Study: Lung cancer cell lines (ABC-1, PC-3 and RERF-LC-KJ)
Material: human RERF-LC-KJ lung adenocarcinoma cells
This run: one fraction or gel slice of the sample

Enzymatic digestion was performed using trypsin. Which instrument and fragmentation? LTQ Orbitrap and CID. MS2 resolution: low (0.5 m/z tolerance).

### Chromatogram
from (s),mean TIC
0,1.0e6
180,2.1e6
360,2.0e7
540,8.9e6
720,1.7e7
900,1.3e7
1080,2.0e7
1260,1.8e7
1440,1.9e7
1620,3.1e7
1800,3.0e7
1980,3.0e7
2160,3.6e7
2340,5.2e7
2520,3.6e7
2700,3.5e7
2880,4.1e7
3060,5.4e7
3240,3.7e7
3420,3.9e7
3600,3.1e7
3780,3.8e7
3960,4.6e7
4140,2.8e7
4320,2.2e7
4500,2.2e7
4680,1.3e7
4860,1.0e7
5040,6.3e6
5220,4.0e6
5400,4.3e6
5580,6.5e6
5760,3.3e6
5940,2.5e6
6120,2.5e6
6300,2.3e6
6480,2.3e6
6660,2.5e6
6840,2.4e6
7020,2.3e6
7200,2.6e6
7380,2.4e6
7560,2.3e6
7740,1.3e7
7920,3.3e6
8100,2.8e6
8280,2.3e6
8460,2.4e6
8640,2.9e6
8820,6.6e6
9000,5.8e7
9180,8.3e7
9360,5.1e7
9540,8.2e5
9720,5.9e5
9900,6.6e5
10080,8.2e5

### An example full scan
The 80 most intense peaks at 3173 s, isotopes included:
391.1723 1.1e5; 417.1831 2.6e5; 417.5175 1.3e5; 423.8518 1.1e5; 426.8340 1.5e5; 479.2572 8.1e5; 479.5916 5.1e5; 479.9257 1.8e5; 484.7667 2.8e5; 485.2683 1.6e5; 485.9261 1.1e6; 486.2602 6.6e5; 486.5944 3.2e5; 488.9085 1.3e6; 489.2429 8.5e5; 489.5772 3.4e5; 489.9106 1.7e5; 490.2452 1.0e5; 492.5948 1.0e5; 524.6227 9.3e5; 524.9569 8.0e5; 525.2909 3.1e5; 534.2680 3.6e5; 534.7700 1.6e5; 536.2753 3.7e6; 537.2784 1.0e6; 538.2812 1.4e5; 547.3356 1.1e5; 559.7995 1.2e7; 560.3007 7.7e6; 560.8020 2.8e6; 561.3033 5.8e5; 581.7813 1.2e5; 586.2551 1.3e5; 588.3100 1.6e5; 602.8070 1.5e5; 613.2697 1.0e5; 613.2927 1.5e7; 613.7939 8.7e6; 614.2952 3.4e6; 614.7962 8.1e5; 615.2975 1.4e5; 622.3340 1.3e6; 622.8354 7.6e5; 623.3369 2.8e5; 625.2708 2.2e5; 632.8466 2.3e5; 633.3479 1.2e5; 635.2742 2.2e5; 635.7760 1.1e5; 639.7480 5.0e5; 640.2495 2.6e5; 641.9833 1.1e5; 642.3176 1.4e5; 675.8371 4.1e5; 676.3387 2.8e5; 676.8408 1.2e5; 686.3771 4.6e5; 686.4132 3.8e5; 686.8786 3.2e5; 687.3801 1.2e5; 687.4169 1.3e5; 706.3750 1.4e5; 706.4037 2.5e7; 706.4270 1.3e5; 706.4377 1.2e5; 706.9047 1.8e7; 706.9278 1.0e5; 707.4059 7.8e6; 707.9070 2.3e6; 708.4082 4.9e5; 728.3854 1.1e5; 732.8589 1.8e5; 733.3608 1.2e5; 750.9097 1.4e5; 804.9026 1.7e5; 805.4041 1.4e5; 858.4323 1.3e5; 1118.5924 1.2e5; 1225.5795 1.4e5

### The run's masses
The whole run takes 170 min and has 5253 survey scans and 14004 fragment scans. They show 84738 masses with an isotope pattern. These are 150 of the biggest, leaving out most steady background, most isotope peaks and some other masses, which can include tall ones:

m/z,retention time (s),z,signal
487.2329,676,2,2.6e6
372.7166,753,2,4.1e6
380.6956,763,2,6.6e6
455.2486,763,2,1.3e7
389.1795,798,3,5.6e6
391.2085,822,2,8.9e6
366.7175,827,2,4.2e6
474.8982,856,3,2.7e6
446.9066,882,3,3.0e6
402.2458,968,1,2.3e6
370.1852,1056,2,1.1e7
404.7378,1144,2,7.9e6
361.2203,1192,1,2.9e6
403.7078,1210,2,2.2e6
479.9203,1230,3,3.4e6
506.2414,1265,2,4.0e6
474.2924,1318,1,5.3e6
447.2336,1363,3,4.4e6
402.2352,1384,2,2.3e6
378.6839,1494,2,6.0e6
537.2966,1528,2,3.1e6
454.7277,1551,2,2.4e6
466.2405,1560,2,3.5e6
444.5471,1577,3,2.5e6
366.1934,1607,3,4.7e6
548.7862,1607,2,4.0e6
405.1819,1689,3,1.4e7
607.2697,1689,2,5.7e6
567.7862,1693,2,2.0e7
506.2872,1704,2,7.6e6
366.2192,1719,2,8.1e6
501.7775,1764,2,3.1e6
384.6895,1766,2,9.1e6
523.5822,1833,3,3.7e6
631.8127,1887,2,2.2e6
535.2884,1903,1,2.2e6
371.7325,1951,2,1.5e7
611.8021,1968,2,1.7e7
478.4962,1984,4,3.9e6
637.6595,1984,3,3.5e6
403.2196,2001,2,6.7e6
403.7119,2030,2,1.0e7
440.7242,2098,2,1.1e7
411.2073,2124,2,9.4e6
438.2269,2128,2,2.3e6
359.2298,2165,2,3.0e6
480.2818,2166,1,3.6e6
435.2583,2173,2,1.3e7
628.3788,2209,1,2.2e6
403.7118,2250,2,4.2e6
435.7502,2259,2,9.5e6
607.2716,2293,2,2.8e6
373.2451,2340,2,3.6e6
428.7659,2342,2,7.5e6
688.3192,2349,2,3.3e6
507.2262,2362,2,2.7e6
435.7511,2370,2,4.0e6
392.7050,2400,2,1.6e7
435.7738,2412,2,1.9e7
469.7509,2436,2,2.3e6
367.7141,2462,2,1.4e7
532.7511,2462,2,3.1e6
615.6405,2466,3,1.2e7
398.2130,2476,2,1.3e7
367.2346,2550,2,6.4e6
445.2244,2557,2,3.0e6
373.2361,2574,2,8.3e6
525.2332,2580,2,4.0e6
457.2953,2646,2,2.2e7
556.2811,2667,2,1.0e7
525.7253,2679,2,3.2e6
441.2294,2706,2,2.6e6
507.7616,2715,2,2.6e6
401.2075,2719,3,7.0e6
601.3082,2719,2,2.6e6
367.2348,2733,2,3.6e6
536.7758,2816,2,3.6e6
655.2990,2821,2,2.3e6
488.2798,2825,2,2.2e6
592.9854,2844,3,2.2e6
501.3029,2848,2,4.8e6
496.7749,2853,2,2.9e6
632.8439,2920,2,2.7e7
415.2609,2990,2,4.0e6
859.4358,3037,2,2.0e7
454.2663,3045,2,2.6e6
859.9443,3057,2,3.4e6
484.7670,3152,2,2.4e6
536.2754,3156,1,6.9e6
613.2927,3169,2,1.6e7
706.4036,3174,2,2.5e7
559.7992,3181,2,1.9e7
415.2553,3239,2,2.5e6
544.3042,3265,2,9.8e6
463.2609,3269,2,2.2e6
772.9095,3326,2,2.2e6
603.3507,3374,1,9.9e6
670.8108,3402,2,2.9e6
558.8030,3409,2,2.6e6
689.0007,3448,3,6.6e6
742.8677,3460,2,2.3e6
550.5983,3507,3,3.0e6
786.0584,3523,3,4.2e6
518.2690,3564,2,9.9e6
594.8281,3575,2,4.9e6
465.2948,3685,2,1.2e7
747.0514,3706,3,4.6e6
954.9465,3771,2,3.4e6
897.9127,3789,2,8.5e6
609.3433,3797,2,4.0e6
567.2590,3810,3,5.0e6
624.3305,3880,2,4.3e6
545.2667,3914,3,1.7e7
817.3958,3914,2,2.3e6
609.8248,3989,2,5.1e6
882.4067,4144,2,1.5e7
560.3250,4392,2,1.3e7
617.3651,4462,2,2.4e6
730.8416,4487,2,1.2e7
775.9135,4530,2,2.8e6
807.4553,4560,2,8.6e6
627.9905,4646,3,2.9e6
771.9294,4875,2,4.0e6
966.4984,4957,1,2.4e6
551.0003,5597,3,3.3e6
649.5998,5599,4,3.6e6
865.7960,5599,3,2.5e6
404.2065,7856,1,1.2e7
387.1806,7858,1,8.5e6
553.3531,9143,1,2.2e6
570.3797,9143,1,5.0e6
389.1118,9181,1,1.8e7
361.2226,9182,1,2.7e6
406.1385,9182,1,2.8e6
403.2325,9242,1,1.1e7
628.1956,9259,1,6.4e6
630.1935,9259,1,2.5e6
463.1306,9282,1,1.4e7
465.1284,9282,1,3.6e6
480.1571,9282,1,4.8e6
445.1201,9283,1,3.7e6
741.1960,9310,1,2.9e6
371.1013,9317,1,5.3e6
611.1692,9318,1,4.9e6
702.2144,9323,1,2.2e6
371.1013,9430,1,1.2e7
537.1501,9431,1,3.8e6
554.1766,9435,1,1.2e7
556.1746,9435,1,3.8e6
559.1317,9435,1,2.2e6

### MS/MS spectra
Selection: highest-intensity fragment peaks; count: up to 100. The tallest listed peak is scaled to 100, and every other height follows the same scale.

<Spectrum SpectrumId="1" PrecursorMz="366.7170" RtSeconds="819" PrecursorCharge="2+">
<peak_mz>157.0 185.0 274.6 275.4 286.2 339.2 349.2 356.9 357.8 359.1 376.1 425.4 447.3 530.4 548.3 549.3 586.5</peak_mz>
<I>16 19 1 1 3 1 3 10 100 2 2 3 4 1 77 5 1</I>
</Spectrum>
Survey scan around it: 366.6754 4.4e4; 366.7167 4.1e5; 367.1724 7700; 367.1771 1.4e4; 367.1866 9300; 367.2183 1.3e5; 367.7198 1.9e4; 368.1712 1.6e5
Fragment matches: 376.1 y4+, 447.3 y5+ +A, 548.3 y6+ +T, 185.0 b2+ +LA, 286.2 b3+ +T, 356.9 b4+ +A, 339.2 b4-H2O+, 157.0 a2+, 357.8 precursor-H2O++, 549.3 y6+ isotope
Hits:
- LATATGAK [99%]
Source protein: WD repeat-containing protein 11 (WDR11, Q9BZH6)

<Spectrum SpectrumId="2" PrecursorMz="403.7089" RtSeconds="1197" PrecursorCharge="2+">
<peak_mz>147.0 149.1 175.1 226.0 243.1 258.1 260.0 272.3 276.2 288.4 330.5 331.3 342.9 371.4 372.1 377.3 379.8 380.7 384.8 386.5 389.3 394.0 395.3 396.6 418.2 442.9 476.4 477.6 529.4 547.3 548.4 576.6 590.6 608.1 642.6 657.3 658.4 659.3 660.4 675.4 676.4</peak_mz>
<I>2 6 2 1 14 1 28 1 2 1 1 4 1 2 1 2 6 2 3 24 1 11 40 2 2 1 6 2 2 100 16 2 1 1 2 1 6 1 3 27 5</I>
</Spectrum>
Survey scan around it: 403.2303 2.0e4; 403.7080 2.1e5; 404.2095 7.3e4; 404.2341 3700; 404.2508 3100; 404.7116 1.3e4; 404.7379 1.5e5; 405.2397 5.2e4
Fragment matches: 276.2 y2+ +EK, 476.4 y4+ +SI, 547.3 y5+ +A, 675.4 y6+ +Q, 260.0 b2+ +MQ, 331.3 b3+ +A, 660.4 b6+ +SIE, 658.4 y6-NH3+, 243.1 b2-NH3+, 477.6 y4+ isotope, 548.4 y5+ isotope, 659.3 y6-NH3+ isotope, 676.4 y6+ isotope
Hits:
- MQASIEK [99%]
Source protein: Nucleophosmin (NPM1, P06748)

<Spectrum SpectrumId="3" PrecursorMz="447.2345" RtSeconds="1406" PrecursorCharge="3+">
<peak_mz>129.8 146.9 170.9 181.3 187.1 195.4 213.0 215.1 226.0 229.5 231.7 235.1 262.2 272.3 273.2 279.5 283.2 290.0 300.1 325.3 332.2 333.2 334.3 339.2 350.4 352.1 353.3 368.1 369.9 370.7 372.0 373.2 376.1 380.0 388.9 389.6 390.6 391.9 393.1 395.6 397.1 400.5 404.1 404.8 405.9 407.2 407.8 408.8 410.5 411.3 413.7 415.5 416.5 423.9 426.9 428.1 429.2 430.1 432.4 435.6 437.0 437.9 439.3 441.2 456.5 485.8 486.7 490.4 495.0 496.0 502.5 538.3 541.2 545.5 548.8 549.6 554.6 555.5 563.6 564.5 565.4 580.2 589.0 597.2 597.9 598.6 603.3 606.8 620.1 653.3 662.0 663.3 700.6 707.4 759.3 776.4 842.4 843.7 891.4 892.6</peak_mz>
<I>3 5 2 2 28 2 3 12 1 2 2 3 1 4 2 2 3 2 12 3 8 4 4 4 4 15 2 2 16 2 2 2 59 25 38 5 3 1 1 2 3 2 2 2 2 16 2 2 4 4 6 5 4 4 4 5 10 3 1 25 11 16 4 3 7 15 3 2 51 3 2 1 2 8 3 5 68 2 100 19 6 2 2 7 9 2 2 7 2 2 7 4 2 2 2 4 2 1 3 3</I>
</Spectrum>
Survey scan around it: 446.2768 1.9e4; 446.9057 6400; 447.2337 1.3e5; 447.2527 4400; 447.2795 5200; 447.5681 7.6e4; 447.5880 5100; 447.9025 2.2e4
Fragment matches: 663.3 y6+, 332.2 y6++, 776.4 y7+ +L, 388.9 y7++, 891.4 y8+ +D, 495.0 y9++ +P, 563.6 y10++ +H, 376.1 y10+++, 215.1 b2+ +TL, 352.1 b3+ +H, 380.0 y7-H2O++, 485.8 y9-H2O++, 554.6 y10-H2O++, 187.1 a2+, 353.3 b3+ isotope
Hits:
- TLHPDLGTDKDK [99%]
Source protein: L-lactate dehydrogenase A chain (LDHA, P00338)

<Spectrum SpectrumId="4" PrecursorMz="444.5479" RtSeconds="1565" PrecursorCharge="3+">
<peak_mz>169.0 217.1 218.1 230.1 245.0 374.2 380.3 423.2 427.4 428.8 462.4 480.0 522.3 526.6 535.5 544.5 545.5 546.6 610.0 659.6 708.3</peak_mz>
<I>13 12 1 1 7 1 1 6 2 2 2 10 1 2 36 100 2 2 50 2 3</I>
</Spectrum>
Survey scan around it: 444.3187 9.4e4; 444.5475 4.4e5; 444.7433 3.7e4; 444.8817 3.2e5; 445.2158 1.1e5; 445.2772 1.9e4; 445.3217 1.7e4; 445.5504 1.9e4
Fragment matches: 522.3 y6+, 708.3 y8+ +GE, 423.2 y9++ +H, 480.0 y10++ +L, 544.5 y11++ +E, 610.0 y12++ +M, 245.0 b2+ +LM, 535.5 y11-H2O++, 217.1 a2+
Hits:
- LMELHGEGSSSGK [99%]
Source protein: Small ribosomal subunit protein eS1 (RPS3A, P61247)

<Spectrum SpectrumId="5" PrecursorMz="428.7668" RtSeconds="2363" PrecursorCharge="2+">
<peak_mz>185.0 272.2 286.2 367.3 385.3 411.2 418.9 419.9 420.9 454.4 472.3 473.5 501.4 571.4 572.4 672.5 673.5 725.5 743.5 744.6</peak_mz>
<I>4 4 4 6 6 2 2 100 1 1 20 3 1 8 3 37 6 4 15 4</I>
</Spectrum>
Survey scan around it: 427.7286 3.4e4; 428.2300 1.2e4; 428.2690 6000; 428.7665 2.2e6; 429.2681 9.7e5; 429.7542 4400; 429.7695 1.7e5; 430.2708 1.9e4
Fragment matches: 272.2 y2+ +PR, 286.2 a3+, 472.3 y4+ or b5+, 419.9 precursor-H2O++
Hits:
- VTIASLPR [75%]
Source protein: Inositol 1,4,5-triphosphate receptor associated 2 (IRAG2, Q12912), if the peptide is right

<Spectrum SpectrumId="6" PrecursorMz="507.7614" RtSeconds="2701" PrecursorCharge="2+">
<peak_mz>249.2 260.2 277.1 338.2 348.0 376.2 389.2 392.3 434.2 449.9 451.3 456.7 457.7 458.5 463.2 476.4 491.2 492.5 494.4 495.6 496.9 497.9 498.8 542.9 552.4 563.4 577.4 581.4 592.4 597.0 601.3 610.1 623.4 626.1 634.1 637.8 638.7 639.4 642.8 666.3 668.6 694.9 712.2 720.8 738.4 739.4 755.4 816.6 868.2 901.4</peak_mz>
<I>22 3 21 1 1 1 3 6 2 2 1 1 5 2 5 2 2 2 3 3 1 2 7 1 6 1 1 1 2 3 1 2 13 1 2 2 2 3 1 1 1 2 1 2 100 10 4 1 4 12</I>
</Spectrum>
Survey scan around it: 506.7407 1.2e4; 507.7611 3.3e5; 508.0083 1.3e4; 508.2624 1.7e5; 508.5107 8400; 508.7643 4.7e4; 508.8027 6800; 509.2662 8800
Fragment matches: 260.2 y2+ +LK, 389.2 y3+ +E, 552.4 y4+ +Y, 623.4 y5+ +A, 738.4 y6+ +D, 901.4 y7+ +Y, 277.1 b2+ +LY, 392.3 b3+ +D, 463.2 b4+ +A, 755.4 b6+ +YE, 249.2 a2+, 498.8 precursor-H2O++, 739.4 y6+ isotope
Hits:
- LYDAYELK [99%]
Source protein: Annexin A5 (ANXA5, P08758)

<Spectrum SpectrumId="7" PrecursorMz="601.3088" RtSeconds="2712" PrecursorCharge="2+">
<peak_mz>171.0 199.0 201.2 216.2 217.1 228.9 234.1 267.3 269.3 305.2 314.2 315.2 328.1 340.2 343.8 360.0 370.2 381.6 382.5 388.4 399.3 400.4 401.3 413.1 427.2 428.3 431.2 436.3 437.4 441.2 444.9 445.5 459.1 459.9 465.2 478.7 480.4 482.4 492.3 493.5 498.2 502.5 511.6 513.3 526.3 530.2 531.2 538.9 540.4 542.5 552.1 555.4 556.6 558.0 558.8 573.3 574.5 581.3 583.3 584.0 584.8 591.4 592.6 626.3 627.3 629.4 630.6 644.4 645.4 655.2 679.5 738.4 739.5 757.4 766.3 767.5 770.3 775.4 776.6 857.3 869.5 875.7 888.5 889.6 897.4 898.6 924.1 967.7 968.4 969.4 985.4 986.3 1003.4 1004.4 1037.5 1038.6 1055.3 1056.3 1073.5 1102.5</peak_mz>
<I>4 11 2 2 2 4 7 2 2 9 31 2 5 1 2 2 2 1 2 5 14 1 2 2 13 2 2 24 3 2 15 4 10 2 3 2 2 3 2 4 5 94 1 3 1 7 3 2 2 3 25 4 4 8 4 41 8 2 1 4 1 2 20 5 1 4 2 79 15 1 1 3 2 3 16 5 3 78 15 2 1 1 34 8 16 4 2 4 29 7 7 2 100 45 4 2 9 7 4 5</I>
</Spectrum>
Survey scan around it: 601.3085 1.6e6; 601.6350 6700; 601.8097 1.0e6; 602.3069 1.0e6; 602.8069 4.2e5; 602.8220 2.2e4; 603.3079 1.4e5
Fragment matches: 234.1 y2+ +SK, 305.2 y3+ +A, 436.3 y4+ +M, 573.3 y5+ +H, 644.4 y6+ +A, 775.4 y7+ +M, 888.5 y8+ +L, 444.9 y8++, 1003.4 y9+ +D, 502.5 y9++, 1102.5 y10+ +V, 552.1 y10++, 199.0 b2+ +VV, 314.2 b3+ +D, 427.2 b4+ +L, 558.0 b5+ +M, 629.4 b6+ +A, 766.3 b7+ +H, 897.4 b8+ +M, 968.4 b9+ +A, 1055.3 b10+ +S, 216.2 y2-H2O+, 555.4 y5-H2O+, 626.3 y6-H2O+, 757.4 y7-H2O+, 985.4 y9-H2O+, 1037.5 b10-H2O+, 171.0 a2+, 399.3 a4+, 738.4 a7+, 592.6 precursor-H2O++, 428.3 b4+ isotope, 437.4 y4+ isotope, 574.5 y5+ isotope, 630.6 b6+ isotope, 645.4 y6+ isotope, 767.5 b7+ isotope, 776.6 y7+ isotope, 889.6 y8+ isotope, 898.6 b8+ isotope, 969.4 b9+ isotope, 1004.4 y9+ isotope, 1038.6 b10-H2O+ isotope, 1056.3 b10+ isotope
Hits:
- VVDLMAHMASK [99%]
Source protein: Glyceraldehyde-3-phosphate dehydrogenase (GAPDH, P04406)

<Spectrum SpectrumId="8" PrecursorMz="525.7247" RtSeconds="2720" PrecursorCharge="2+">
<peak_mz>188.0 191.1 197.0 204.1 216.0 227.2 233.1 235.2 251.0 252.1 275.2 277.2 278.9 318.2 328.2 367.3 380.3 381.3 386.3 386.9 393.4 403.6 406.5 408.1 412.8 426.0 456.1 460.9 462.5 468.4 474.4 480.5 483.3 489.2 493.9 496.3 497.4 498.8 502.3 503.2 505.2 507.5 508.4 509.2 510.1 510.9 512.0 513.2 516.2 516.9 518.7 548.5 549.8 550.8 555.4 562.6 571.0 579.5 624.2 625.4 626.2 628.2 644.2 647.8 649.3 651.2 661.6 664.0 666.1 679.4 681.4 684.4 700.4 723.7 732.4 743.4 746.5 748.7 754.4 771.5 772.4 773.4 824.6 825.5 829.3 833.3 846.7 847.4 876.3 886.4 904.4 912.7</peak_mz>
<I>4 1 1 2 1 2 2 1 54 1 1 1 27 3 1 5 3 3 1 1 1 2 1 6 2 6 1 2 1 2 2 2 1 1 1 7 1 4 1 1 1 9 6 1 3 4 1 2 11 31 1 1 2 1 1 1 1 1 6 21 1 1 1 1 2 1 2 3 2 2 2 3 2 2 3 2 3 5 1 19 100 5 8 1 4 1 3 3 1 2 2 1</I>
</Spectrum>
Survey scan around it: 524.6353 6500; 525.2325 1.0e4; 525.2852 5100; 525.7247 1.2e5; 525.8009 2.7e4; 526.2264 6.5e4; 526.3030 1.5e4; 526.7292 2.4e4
Fragment matches: 367.3 y3+ +YGK, 496.3 y4+ +E, 625.4 y5+ +E, 772.4 y6+ +F, 684.4 b5+, 847.4 b6+ +Y, 251.0 a2+, 516.9 precursor-H2O++, 497.4 y4+ isotope, 626.2 y5+ isotope, 773.4 y6+ isotope
Hits:
- DYFEEYGK [99%]
Source protein: Heterogeneous nuclear ribonucleoproteins A2/B1 (HNRNPA2B1, P22626)

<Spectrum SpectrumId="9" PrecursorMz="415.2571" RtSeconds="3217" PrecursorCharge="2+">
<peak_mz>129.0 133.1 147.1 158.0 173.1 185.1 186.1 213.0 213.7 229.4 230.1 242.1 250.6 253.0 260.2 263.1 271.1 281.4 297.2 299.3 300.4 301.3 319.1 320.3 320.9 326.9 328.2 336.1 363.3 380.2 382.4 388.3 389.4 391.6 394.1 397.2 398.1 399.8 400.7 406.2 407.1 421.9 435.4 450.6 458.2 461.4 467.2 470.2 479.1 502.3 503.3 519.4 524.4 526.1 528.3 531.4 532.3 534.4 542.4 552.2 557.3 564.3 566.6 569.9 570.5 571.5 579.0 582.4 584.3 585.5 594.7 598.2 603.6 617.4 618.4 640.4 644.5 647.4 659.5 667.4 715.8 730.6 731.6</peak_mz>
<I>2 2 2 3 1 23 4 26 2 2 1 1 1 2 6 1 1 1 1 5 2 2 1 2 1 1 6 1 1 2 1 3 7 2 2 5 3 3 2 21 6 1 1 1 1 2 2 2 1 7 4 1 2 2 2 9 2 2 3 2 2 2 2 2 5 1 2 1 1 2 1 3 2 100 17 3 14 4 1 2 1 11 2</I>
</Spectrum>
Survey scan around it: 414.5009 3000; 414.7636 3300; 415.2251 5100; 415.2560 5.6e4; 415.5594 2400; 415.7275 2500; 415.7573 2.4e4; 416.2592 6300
Fragment matches: 147.1 y1+ +K, 260.2 y2+ +L, 389.4 y3+ +E, 502.3 y4+ +L, 617.4 y5+ +D, 730.6 y6+ +L, 213.0 b2+ +VL, 328.2 b3+ +D, 570.5 b5+ +LE, 185.1 a2+, 406.2 precursor-H2O++, 571.5 b5+ isotope, 618.4 y5+ isotope, 731.6 y6+ isotope
Hits:
- VLDLELK [99%]
Source protein: Annexin A1 (ANXA1, P04083)

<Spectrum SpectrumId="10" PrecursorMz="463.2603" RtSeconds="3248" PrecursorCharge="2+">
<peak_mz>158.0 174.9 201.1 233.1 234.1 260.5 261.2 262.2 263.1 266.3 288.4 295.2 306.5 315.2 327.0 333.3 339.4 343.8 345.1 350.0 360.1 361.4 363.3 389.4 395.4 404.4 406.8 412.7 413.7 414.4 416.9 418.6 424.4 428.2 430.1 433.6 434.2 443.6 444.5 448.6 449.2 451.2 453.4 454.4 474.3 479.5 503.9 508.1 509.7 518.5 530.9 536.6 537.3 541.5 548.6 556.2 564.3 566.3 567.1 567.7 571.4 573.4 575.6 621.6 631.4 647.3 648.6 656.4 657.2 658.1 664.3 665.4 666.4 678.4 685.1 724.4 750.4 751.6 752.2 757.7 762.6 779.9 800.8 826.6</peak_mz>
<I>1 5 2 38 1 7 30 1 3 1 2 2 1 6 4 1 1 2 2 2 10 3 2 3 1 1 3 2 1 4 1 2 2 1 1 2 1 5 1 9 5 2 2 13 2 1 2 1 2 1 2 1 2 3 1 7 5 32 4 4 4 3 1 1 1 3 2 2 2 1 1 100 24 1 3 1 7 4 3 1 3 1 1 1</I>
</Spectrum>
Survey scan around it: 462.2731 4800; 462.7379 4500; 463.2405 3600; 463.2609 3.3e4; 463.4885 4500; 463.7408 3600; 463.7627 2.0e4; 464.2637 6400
Fragment matches: 566.3 y5+, 665.4 y6+ +V, 360.1 b3+ +FLV, 564.3 b5+ +GF, 345.1 y3-NH3+, 233.1 a2+, 261.2 y2+ or b2+, 454.4 precursor-H2O++, 666.4 y6+ isotope
Hits:
- FLVGFTNK [98%]
Source protein: Translocon-associated protein subunit alpha (SSR1, P43307)

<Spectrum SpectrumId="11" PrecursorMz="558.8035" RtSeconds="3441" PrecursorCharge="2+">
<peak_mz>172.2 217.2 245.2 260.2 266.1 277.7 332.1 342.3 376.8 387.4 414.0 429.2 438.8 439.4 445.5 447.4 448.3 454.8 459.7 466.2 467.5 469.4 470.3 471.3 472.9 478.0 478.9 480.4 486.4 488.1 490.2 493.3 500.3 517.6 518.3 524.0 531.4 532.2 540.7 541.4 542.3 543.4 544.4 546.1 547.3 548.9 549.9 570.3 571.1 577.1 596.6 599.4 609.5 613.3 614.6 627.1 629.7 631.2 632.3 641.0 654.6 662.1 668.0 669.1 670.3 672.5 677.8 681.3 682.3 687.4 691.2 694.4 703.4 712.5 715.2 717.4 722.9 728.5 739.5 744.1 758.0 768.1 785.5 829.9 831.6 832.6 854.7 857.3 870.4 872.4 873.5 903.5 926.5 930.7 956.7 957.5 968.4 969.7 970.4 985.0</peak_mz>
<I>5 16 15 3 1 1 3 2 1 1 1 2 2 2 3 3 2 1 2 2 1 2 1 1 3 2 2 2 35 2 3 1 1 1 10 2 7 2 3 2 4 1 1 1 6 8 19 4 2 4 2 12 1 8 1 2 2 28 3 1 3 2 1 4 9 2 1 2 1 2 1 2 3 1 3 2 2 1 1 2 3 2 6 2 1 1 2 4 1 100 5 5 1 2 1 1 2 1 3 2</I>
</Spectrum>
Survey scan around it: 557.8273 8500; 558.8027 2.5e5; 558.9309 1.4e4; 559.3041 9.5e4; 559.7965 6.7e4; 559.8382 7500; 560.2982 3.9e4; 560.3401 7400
Fragment matches: 260.2 y2+ +LK, 486.4 y4+ +PE, 599.4 y5+ +I, 670.3 y6+ +A, 785.5 y7+ +D, 872.4 y8+ +S, 245.2 b2+ +MI, 332.1 b3+ +S, 518.3 b5+ +DA, 631.2 b6+ +I, 857.3 b8+ +PE, 970.4 b9+ +L, 613.3 b6-H2O+, 217.2 a2+, 549.9 precursor-H2O++, 632.3 b6+ isotope, 873.5 y8+ isotope
Hits:
- MISDAIPELK [99%]
Source protein: Malate dehydrogenase, mitochondrial (MDH2, P40926)

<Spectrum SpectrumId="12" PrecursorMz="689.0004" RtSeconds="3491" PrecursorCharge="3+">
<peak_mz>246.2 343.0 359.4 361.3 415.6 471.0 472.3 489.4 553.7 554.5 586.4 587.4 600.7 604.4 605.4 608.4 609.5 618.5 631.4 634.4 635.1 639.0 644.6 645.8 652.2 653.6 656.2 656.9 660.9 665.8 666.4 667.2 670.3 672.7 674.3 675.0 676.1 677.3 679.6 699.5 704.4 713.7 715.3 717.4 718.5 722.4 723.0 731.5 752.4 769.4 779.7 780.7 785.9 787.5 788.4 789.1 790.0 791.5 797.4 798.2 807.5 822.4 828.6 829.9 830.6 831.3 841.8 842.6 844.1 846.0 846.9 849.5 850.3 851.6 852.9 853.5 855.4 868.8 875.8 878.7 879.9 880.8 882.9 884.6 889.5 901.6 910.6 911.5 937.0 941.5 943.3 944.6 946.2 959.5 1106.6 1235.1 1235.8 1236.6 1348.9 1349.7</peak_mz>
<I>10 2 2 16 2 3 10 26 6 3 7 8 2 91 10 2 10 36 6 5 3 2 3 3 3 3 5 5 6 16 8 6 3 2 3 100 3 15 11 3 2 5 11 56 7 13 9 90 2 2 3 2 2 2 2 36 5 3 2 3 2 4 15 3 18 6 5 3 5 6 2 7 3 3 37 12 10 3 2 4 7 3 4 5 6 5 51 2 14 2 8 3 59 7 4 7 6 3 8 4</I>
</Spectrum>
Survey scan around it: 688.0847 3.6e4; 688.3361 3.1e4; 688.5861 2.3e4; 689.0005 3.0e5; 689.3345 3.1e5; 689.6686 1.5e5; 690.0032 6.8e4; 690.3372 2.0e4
Fragment matches: 246.2 y2+ +AR, 361.3 y3+ +D, 489.4 y4+ +Q, 604.4 y5+ +D, 717.4 y6+ +I, 830.6 y7+ +L, 959.5 y8+ +E, 797.4 y14++, 855.4 y15++ +D, 715.3 b7+, 828.6 b8+ +I, 1106.6 b10+ +DY, 1235.8 b11+ +E, 618.5 b11++, 675.0 b12++ +L, 731.5 b13++ +I, 789.1 b14++ +D, 852.9 b15++ +Q, 910.6 b16++ +D, 946.2 b17++ +A, 587.4 y5-NH3+, 699.5 y6-H2O+, 941.5 y8-H2O+, 609.5 b11-H2O++, 722.4 b13-H2O++, 937.0 b17-H2O++, 472.3 b4+ or b9++, 605.4 y5+ isotope, 718.5 y6+ isotope, 1236.6 b11+ isotope
Hits:
- RAEDGSVIDYELIDQDAR [99%]
Source protein: Annexin A2 (ANXA2, P07355)

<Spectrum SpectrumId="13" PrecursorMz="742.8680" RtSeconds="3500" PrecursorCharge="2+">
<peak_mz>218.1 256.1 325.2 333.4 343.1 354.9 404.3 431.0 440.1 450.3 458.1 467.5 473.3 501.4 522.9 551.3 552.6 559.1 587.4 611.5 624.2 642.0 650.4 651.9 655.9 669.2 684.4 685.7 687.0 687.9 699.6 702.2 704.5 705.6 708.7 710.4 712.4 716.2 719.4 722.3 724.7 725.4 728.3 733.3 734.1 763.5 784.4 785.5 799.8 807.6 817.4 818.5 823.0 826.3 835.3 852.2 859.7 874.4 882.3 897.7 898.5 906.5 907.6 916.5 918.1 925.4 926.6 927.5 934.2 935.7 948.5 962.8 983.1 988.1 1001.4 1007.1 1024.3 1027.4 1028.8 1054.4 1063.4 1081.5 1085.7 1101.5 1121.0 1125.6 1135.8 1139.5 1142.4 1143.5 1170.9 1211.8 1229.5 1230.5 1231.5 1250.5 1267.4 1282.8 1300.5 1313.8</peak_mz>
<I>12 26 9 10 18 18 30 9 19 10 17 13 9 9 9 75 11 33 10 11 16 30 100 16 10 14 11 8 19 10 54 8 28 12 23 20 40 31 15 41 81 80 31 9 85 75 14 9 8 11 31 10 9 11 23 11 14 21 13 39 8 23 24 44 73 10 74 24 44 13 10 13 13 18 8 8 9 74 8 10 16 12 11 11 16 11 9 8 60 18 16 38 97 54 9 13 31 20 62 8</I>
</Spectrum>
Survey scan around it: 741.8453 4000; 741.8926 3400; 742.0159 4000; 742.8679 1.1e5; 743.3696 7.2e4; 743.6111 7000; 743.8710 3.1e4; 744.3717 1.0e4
Fragment matches: 218.1 y2+ +AK, 404.3 y4+ +GE, 551.3 y5+ +F, 650.4 y6+ +V, 763.5 y7+ +I, 926.6 y8+ +Y, 1027.4 y9+ +T, 1142.4 y10+ +D, 1229.5 y11+ +S, 1300.5 y12+ +A, 699.6 y13++ +P, 256.1 b3+ +SPA, 343.1 b4+ +S, 458.1 b5+ +D, 559.1 b6+ +T, 722.3 b7+ +Y, 835.3 b8+ +I, 934.2 b9+ +V, 1081.5 b10+ +F, 1267.4 b12+ +GE, 440.1 b5-H2O+, 1063.4 b10-H2O+, 734.1 precursor-H2O++, 927.5 y8+ isotope, 1143.5 y10+ isotope, 1230.5 y11+ isotope
Hits:
- SPASDTYIVFGEAK [99%]
Source protein: Nascent polypeptide-associated complex subunit alpha (NACA, Q13765)

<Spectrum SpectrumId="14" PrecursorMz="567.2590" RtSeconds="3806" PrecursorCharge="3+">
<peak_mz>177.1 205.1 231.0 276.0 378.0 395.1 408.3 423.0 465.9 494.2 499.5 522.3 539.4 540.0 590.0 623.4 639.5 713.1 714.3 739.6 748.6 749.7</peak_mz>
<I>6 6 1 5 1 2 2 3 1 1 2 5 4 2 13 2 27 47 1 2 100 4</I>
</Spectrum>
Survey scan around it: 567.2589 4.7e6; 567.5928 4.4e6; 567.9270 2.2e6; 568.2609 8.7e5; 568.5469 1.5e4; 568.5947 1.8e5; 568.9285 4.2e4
Fragment matches: 539.4 y9++, 590.0 y10++ +T, 639.5 y11++ +V, 713.1 y12++ +F, 748.6 y13++ +A, 499.5 y13+++, 205.1 b2+ +GF, 276.0 b3+ +A, 423.0 b4+ +F, 522.3 b5+ +V, 177.1 a2+
Hits:
- GFAFVTFDDHDSVDK [99%]
Source protein: Heterogeneous nuclear ribonucleoprotein A1 (HNRNPA1, P09651) (or a close relative)

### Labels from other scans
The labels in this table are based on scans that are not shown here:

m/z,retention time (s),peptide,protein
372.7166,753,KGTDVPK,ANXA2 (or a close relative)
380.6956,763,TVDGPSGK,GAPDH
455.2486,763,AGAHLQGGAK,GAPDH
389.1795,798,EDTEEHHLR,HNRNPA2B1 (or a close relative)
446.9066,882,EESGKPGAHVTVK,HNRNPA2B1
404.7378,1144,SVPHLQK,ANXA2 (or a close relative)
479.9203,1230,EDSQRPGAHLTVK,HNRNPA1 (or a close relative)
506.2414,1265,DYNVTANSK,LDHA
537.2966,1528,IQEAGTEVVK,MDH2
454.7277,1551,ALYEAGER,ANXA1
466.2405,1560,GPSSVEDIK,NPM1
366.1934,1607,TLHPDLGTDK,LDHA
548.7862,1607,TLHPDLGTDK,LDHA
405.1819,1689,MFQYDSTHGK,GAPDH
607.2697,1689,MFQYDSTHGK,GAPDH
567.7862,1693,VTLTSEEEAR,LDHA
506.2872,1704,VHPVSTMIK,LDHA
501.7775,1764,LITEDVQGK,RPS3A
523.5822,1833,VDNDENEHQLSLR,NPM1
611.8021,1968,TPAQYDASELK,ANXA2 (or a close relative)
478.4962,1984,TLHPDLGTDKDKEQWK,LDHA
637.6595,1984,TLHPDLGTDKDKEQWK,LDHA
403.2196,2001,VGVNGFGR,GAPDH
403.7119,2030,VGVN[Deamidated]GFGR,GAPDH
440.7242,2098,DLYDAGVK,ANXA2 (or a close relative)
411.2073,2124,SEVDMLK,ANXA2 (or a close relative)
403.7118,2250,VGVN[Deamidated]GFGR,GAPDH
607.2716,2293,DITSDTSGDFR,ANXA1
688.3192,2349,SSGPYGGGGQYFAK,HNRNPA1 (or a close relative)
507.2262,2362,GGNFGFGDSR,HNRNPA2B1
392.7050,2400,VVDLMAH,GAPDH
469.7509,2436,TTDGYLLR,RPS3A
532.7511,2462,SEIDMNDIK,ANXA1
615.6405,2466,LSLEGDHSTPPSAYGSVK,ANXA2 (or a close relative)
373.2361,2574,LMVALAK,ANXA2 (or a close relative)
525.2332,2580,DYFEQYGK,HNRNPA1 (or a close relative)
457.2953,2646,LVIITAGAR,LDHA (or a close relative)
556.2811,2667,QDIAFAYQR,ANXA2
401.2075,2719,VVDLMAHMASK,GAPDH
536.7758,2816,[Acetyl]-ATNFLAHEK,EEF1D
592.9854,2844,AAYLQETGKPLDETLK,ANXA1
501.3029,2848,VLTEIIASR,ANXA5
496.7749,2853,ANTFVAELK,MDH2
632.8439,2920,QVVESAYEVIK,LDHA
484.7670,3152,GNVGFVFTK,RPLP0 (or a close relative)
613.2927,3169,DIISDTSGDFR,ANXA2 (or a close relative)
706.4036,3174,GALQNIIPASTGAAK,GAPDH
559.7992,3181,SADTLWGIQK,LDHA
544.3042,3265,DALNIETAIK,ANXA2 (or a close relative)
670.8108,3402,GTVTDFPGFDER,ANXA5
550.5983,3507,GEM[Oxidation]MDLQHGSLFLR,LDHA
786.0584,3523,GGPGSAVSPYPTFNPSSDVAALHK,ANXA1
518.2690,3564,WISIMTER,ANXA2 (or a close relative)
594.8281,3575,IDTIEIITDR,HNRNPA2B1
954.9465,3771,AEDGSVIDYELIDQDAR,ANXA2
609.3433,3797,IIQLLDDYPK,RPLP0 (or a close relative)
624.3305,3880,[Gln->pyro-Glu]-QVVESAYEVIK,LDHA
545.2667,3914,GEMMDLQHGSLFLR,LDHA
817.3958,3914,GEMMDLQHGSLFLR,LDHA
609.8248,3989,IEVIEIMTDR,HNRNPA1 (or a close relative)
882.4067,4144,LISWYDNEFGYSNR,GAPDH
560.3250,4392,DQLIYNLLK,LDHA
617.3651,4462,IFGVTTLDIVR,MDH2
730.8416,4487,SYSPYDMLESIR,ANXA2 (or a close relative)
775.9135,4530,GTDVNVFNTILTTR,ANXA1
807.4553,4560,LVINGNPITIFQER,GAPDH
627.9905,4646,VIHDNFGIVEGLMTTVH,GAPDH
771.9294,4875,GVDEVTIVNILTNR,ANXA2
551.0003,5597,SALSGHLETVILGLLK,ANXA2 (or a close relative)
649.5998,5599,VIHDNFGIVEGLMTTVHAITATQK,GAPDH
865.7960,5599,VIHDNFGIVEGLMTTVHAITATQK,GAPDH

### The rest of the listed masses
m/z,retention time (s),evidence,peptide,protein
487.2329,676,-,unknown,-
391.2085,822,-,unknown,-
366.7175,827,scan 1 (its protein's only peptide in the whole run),LATATGAK,WDR11 (rests on one peptide)
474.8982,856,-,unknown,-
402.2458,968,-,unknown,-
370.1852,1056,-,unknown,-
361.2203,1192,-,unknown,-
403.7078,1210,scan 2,MQASIEK,NPM1
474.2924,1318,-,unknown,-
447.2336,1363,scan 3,TLHPDLGTDKDK,LDHA
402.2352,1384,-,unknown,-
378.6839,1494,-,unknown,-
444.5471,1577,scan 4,LMELHGEGSSSGK,RPS3A
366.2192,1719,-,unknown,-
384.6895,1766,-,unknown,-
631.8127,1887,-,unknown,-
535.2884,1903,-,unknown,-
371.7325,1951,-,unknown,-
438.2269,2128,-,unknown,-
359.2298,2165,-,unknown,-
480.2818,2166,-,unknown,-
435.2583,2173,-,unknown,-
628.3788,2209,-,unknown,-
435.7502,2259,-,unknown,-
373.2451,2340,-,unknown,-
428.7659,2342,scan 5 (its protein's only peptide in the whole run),VTIASLPR (uncertain),"IRAG2, if the peptide is right (rests on one peptide)"
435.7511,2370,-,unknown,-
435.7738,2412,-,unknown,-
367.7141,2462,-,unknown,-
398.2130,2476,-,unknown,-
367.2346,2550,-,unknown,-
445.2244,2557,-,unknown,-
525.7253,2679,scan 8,DYFEEYGK,HNRNPA2B1
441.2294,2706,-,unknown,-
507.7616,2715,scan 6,LYDAYELK,ANXA5
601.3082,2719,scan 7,VVDLMAHMASK,GAPDH
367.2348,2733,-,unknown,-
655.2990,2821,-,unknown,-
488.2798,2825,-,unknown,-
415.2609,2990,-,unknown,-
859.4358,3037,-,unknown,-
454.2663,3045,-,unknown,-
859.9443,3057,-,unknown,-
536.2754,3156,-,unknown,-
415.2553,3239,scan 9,VLDLELK,ANXA1
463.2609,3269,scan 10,FLVGFTNK,SSR1
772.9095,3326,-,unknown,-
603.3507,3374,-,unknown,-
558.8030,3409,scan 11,MISDAIPELK,MDH2
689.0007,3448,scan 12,RAEDGSVIDYELIDQDAR,ANXA2
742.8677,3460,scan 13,SPASDTYIVFGEAK,NACA
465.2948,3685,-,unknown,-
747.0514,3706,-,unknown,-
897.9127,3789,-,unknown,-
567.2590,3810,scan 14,GFAFVTFDDHDSVDK,HNRNPA1 (or a close relative)
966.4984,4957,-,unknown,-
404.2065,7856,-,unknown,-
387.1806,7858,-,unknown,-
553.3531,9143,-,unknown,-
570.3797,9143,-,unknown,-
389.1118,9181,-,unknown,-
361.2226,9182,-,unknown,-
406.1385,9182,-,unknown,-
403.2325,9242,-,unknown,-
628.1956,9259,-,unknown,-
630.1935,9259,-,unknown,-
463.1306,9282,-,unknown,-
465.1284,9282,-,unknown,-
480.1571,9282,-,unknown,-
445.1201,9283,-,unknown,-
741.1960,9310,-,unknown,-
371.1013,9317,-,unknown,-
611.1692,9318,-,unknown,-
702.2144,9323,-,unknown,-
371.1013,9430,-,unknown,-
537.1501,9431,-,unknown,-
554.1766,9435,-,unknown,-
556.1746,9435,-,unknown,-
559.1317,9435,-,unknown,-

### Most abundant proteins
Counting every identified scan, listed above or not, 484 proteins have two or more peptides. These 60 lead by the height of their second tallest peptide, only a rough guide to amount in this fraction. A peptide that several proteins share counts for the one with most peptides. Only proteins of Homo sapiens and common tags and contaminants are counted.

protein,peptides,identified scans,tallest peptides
"Glyceraldehyde-3-phosphate dehydrogenase (GAPDH, P04406)",42,399,2.7e7 2.5e7 1.6e7
"L-lactate dehydrogenase A chain (LDHA, P00338)",31,243,2.7e7 2.2e7 2.0e7
"Annexin A2 (ANXA2, P07355)",32,219,1.7e7 1.6e7 1.2e7
"Heterogeneous nuclear ribonucleoprotein A1 (HNRNPA1, P09651) (or a close relative)",22,72,5.1e6 5.0e6 4.0e6
"Heterogeneous nuclear ribonucleoproteins A2/B1 (HNRNPA2B1, P22626)",29,83,5.6e6 4.9e6 4.4e6
"Annexin A1 (ANXA1, P04083)",20,59,4.6e6 4.2e6 3.1e6
"Nucleophosmin (NPM1, P06748)",9,38,3.7e6 3.5e6 2.2e6
"Annexin A5 (ANXA5, P08758)",20,47,4.8e6 3.0e6 2.9e6
"Malate dehydrogenase, mitochondrial (MDH2, P40926)",22,46,3.1e6 2.9e6 2.6e6
"Small ribosomal subunit protein eS1 (RPS3A, P61247)",16,31,3.1e6 2.5e6 2.3e6
"Trypsin (P00761, Sus scrofa), a common contaminant",9,28,1.3e7 2.5e6 1.1e6
"Large ribosomal subunit protein uL10 (RPLP0, P05388)",12,34,4.0e6 2.4e6 2.0e6
"Elongation factor 1-delta (EEF1D, P29692)",16,30,3.6e6 2.0e6 1.9e6
"Malate dehydrogenase, cytoplasmic (MDH1, P40925)",15,26,1.9e6 1.7e6 1.4e6
"Translocon-associated protein subunit alpha (SSR1, P43307)",10,20,2.2e6 1.7e6 5.5e5
"Non-selective voltage-gated ion channel VDAC1 (VDAC1, P21796)",17,30,2.1e6 1.6e6 1.5e6
"Elongation factor 1-alpha 1 (EEF1A1, P68104) (or a close relative)",11,22,2.1e6 1.6e6 1.1e6
"Nascent polypeptide-associated complex subunit alpha (NACA, Q13765)",7,17,2.3e6 1.6e6 1.2e6
"Proliferating cell nuclear antigen (PCNA, P12004)",16,24,1.4e6 1.4e6 1.2e6
"Prohibitin-2 (PHB2, Q99623)",18,29,1.5e6 1.3e6 1.2e6
"Small ribosomal subunit protein uS5 (RPS2, P15880)",10,14,1.3e6 1.2e6 9.2e5
"Guanine nucleotide-binding protein G(I)/G(S)/G(T) subunit beta-2 (GNB2, P62879)",9,12,1.3e6 1.2e6 6.5e5
"14-3-3 protein epsilon (YWHAE, P62258)",12,31,1.2e6 1.1e6 1.0e6
"Endoplasmic reticulum-Golgi intermediate compartment protein 1 (ERGIC1, Q969X5)",9,13,1.2e6 1.1e6 6.5e5
"Actin, cytoplasmic 2 (ACTG1, P63261)",21,39,1.1e6 1.0e6 5.8e5
"Serine/arginine-rich splicing factor 7 (SRSF7, Q16629)",6,11,1.0e6 9.8e5 8.8e5
"Small ribosomal subunit protein uS3 (RPS3, P23396)",18,23,1.2e6 9.3e5 7.7e5
"Serine/arginine-rich splicing factor 1 (SRSF1, Q07955)",13,27,1.2e6 8.9e5 5.6e5
"Galectin-3 (LGALS3, P17931)",6,11,1.2e6 8.7e5 8.4e5
"Small ribosomal subunit protein eS6 (RPS6, P62753)",7,10,1.1e6 8.6e5 7.1e5
"Leucine-rich repeat-containing protein 59 (LRRC59, Q96AG4)",10,13,1.1e6 8.2e5 6.6e5
"Large ribosomal subunit protein eL8 (RPL7A, P62424)",7,8,9.0e5 7.9e5 6.7e5
"Non-selective voltage-gated ion channel VDAC2 (VDAC2, P45880)",11,13,1.1e6 7.8e5 6.8e5
"Annexin A3 (ANXA3, P12429)",13,19,8.3e5 7.7e5 6.2e5
"Tropomyosin alpha-1 chain (TPM1, P09493)",21,28,1.3e6 7.6e5 7.0e5
"Small ribosomal subunit protein RACK1 (RACK1, P63244)",15,19,7.9e5 7.6e5 6.6e5
"Heterogeneous nuclear ribonucleoprotein D-like (HNRNPDL, O14979)",9,14,1.1e6 7.5e5 6.6e5
"Fructose-bisphosphate aldolase A (ALDOA, P04075)",13,18,7.4e5 7.0e5 5.7e5
"Complement component 1 Q subcomponent-binding protein, mitochondrial (C1QBP, Q07021)",7,14,7.9e5 6.8e5 3.8e5
"NAD(P)H dehydrogenase [quinone] 1 (NQO1, P15559)",13,19,7.1e5 6.5e5 6.4e5
"Inorganic pyrophosphatase (PPA1, Q15181)",11,17,6.6e5 6.4e5 4.9e5
"L-lactate dehydrogenase B chain (LDHB, P07195)",9,13,1.3e6 6.1e5 6.1e5
"Aminoacyl tRNA synthase complex-interacting multifunctional protein 1 (AIMP1, Q12904)",12,17,1.5e6 6.0e5 5.7e5
"Vesicular integral-membrane protein VIP36 (LMAN2, Q12907)",15,19,8.3e5 5.7e5 4.2e5
"F-actin-capping protein subunit alpha-1 (CAPZA1, P52907)",10,17,1.1e6 5.3e5 4.3e5
"Histone H1.2 (H1-2, P16403)",8,9,5.3e5 5.2e5 3.7e5
"14-3-3 protein zeta/delta (YWHAZ, P63104)",10,18,6.9e5 5.1e5 4.9e5
"rRNA 2'-O-methyltransferase fibrillarin (FBL, P22087)",10,15,7.1e5 5.1e5 4.1e5
"Inorganic pyrophosphatase 2, mitochondrial (PPA2, Q9H2U2)",12,15,5.9e5 4.9e5 4.2e5
"Keratin, type II cytoskeletal 8 (KRT8, P05787)",23,29,6.1e5 4.8e5 4.6e5
"Small ribosomal subunit protein eS4, X isoform (RPS4X, P62701)",11,12,4.8e5 4.7e5 3.9e5
"Charged multivesicular body protein 4b (CHMP4B, Q9H444)",10,14,4.9e5 4.6e5 3.7e5
"ATP synthase F(1) complex subunit gamma, mitochondrial (ATP5F1C, P36542)",9,10,4.6e5 4.6e5 4.3e5
"Heterogeneous nuclear ribonucleoprotein A3 (HNRNPA3, P51991)",7,10,4.4e5 4.4e5 4.4e5
"ADP/ATP translocase 2 (SLC25A5, P05141)",3,3,5.2e5 4.4e5 2.3e5
"Ras-related protein Rab-1A (RAB1A, P62820)",9,9,5.1e5 4.1e5 9.7e4
"ELAV-like protein 1 (ELAVL1, Q15717)",10,13,7.7e5 4.0e5 2.9e5
"Keratin, type I cytoskeletal 19 (KRT19, P08727)",21,43,6.0e5 3.9e5 2.9e5
"Aldo-keto reductase family 1 member C3 (AKR1C3, P42330)",14,17,4.8e5 3.9e5 3.2e5
"Glyoxalase domain-containing protein 4 (GLOD4, Q9HC38)",11,13,5.5e5 3.9e5 3.1e5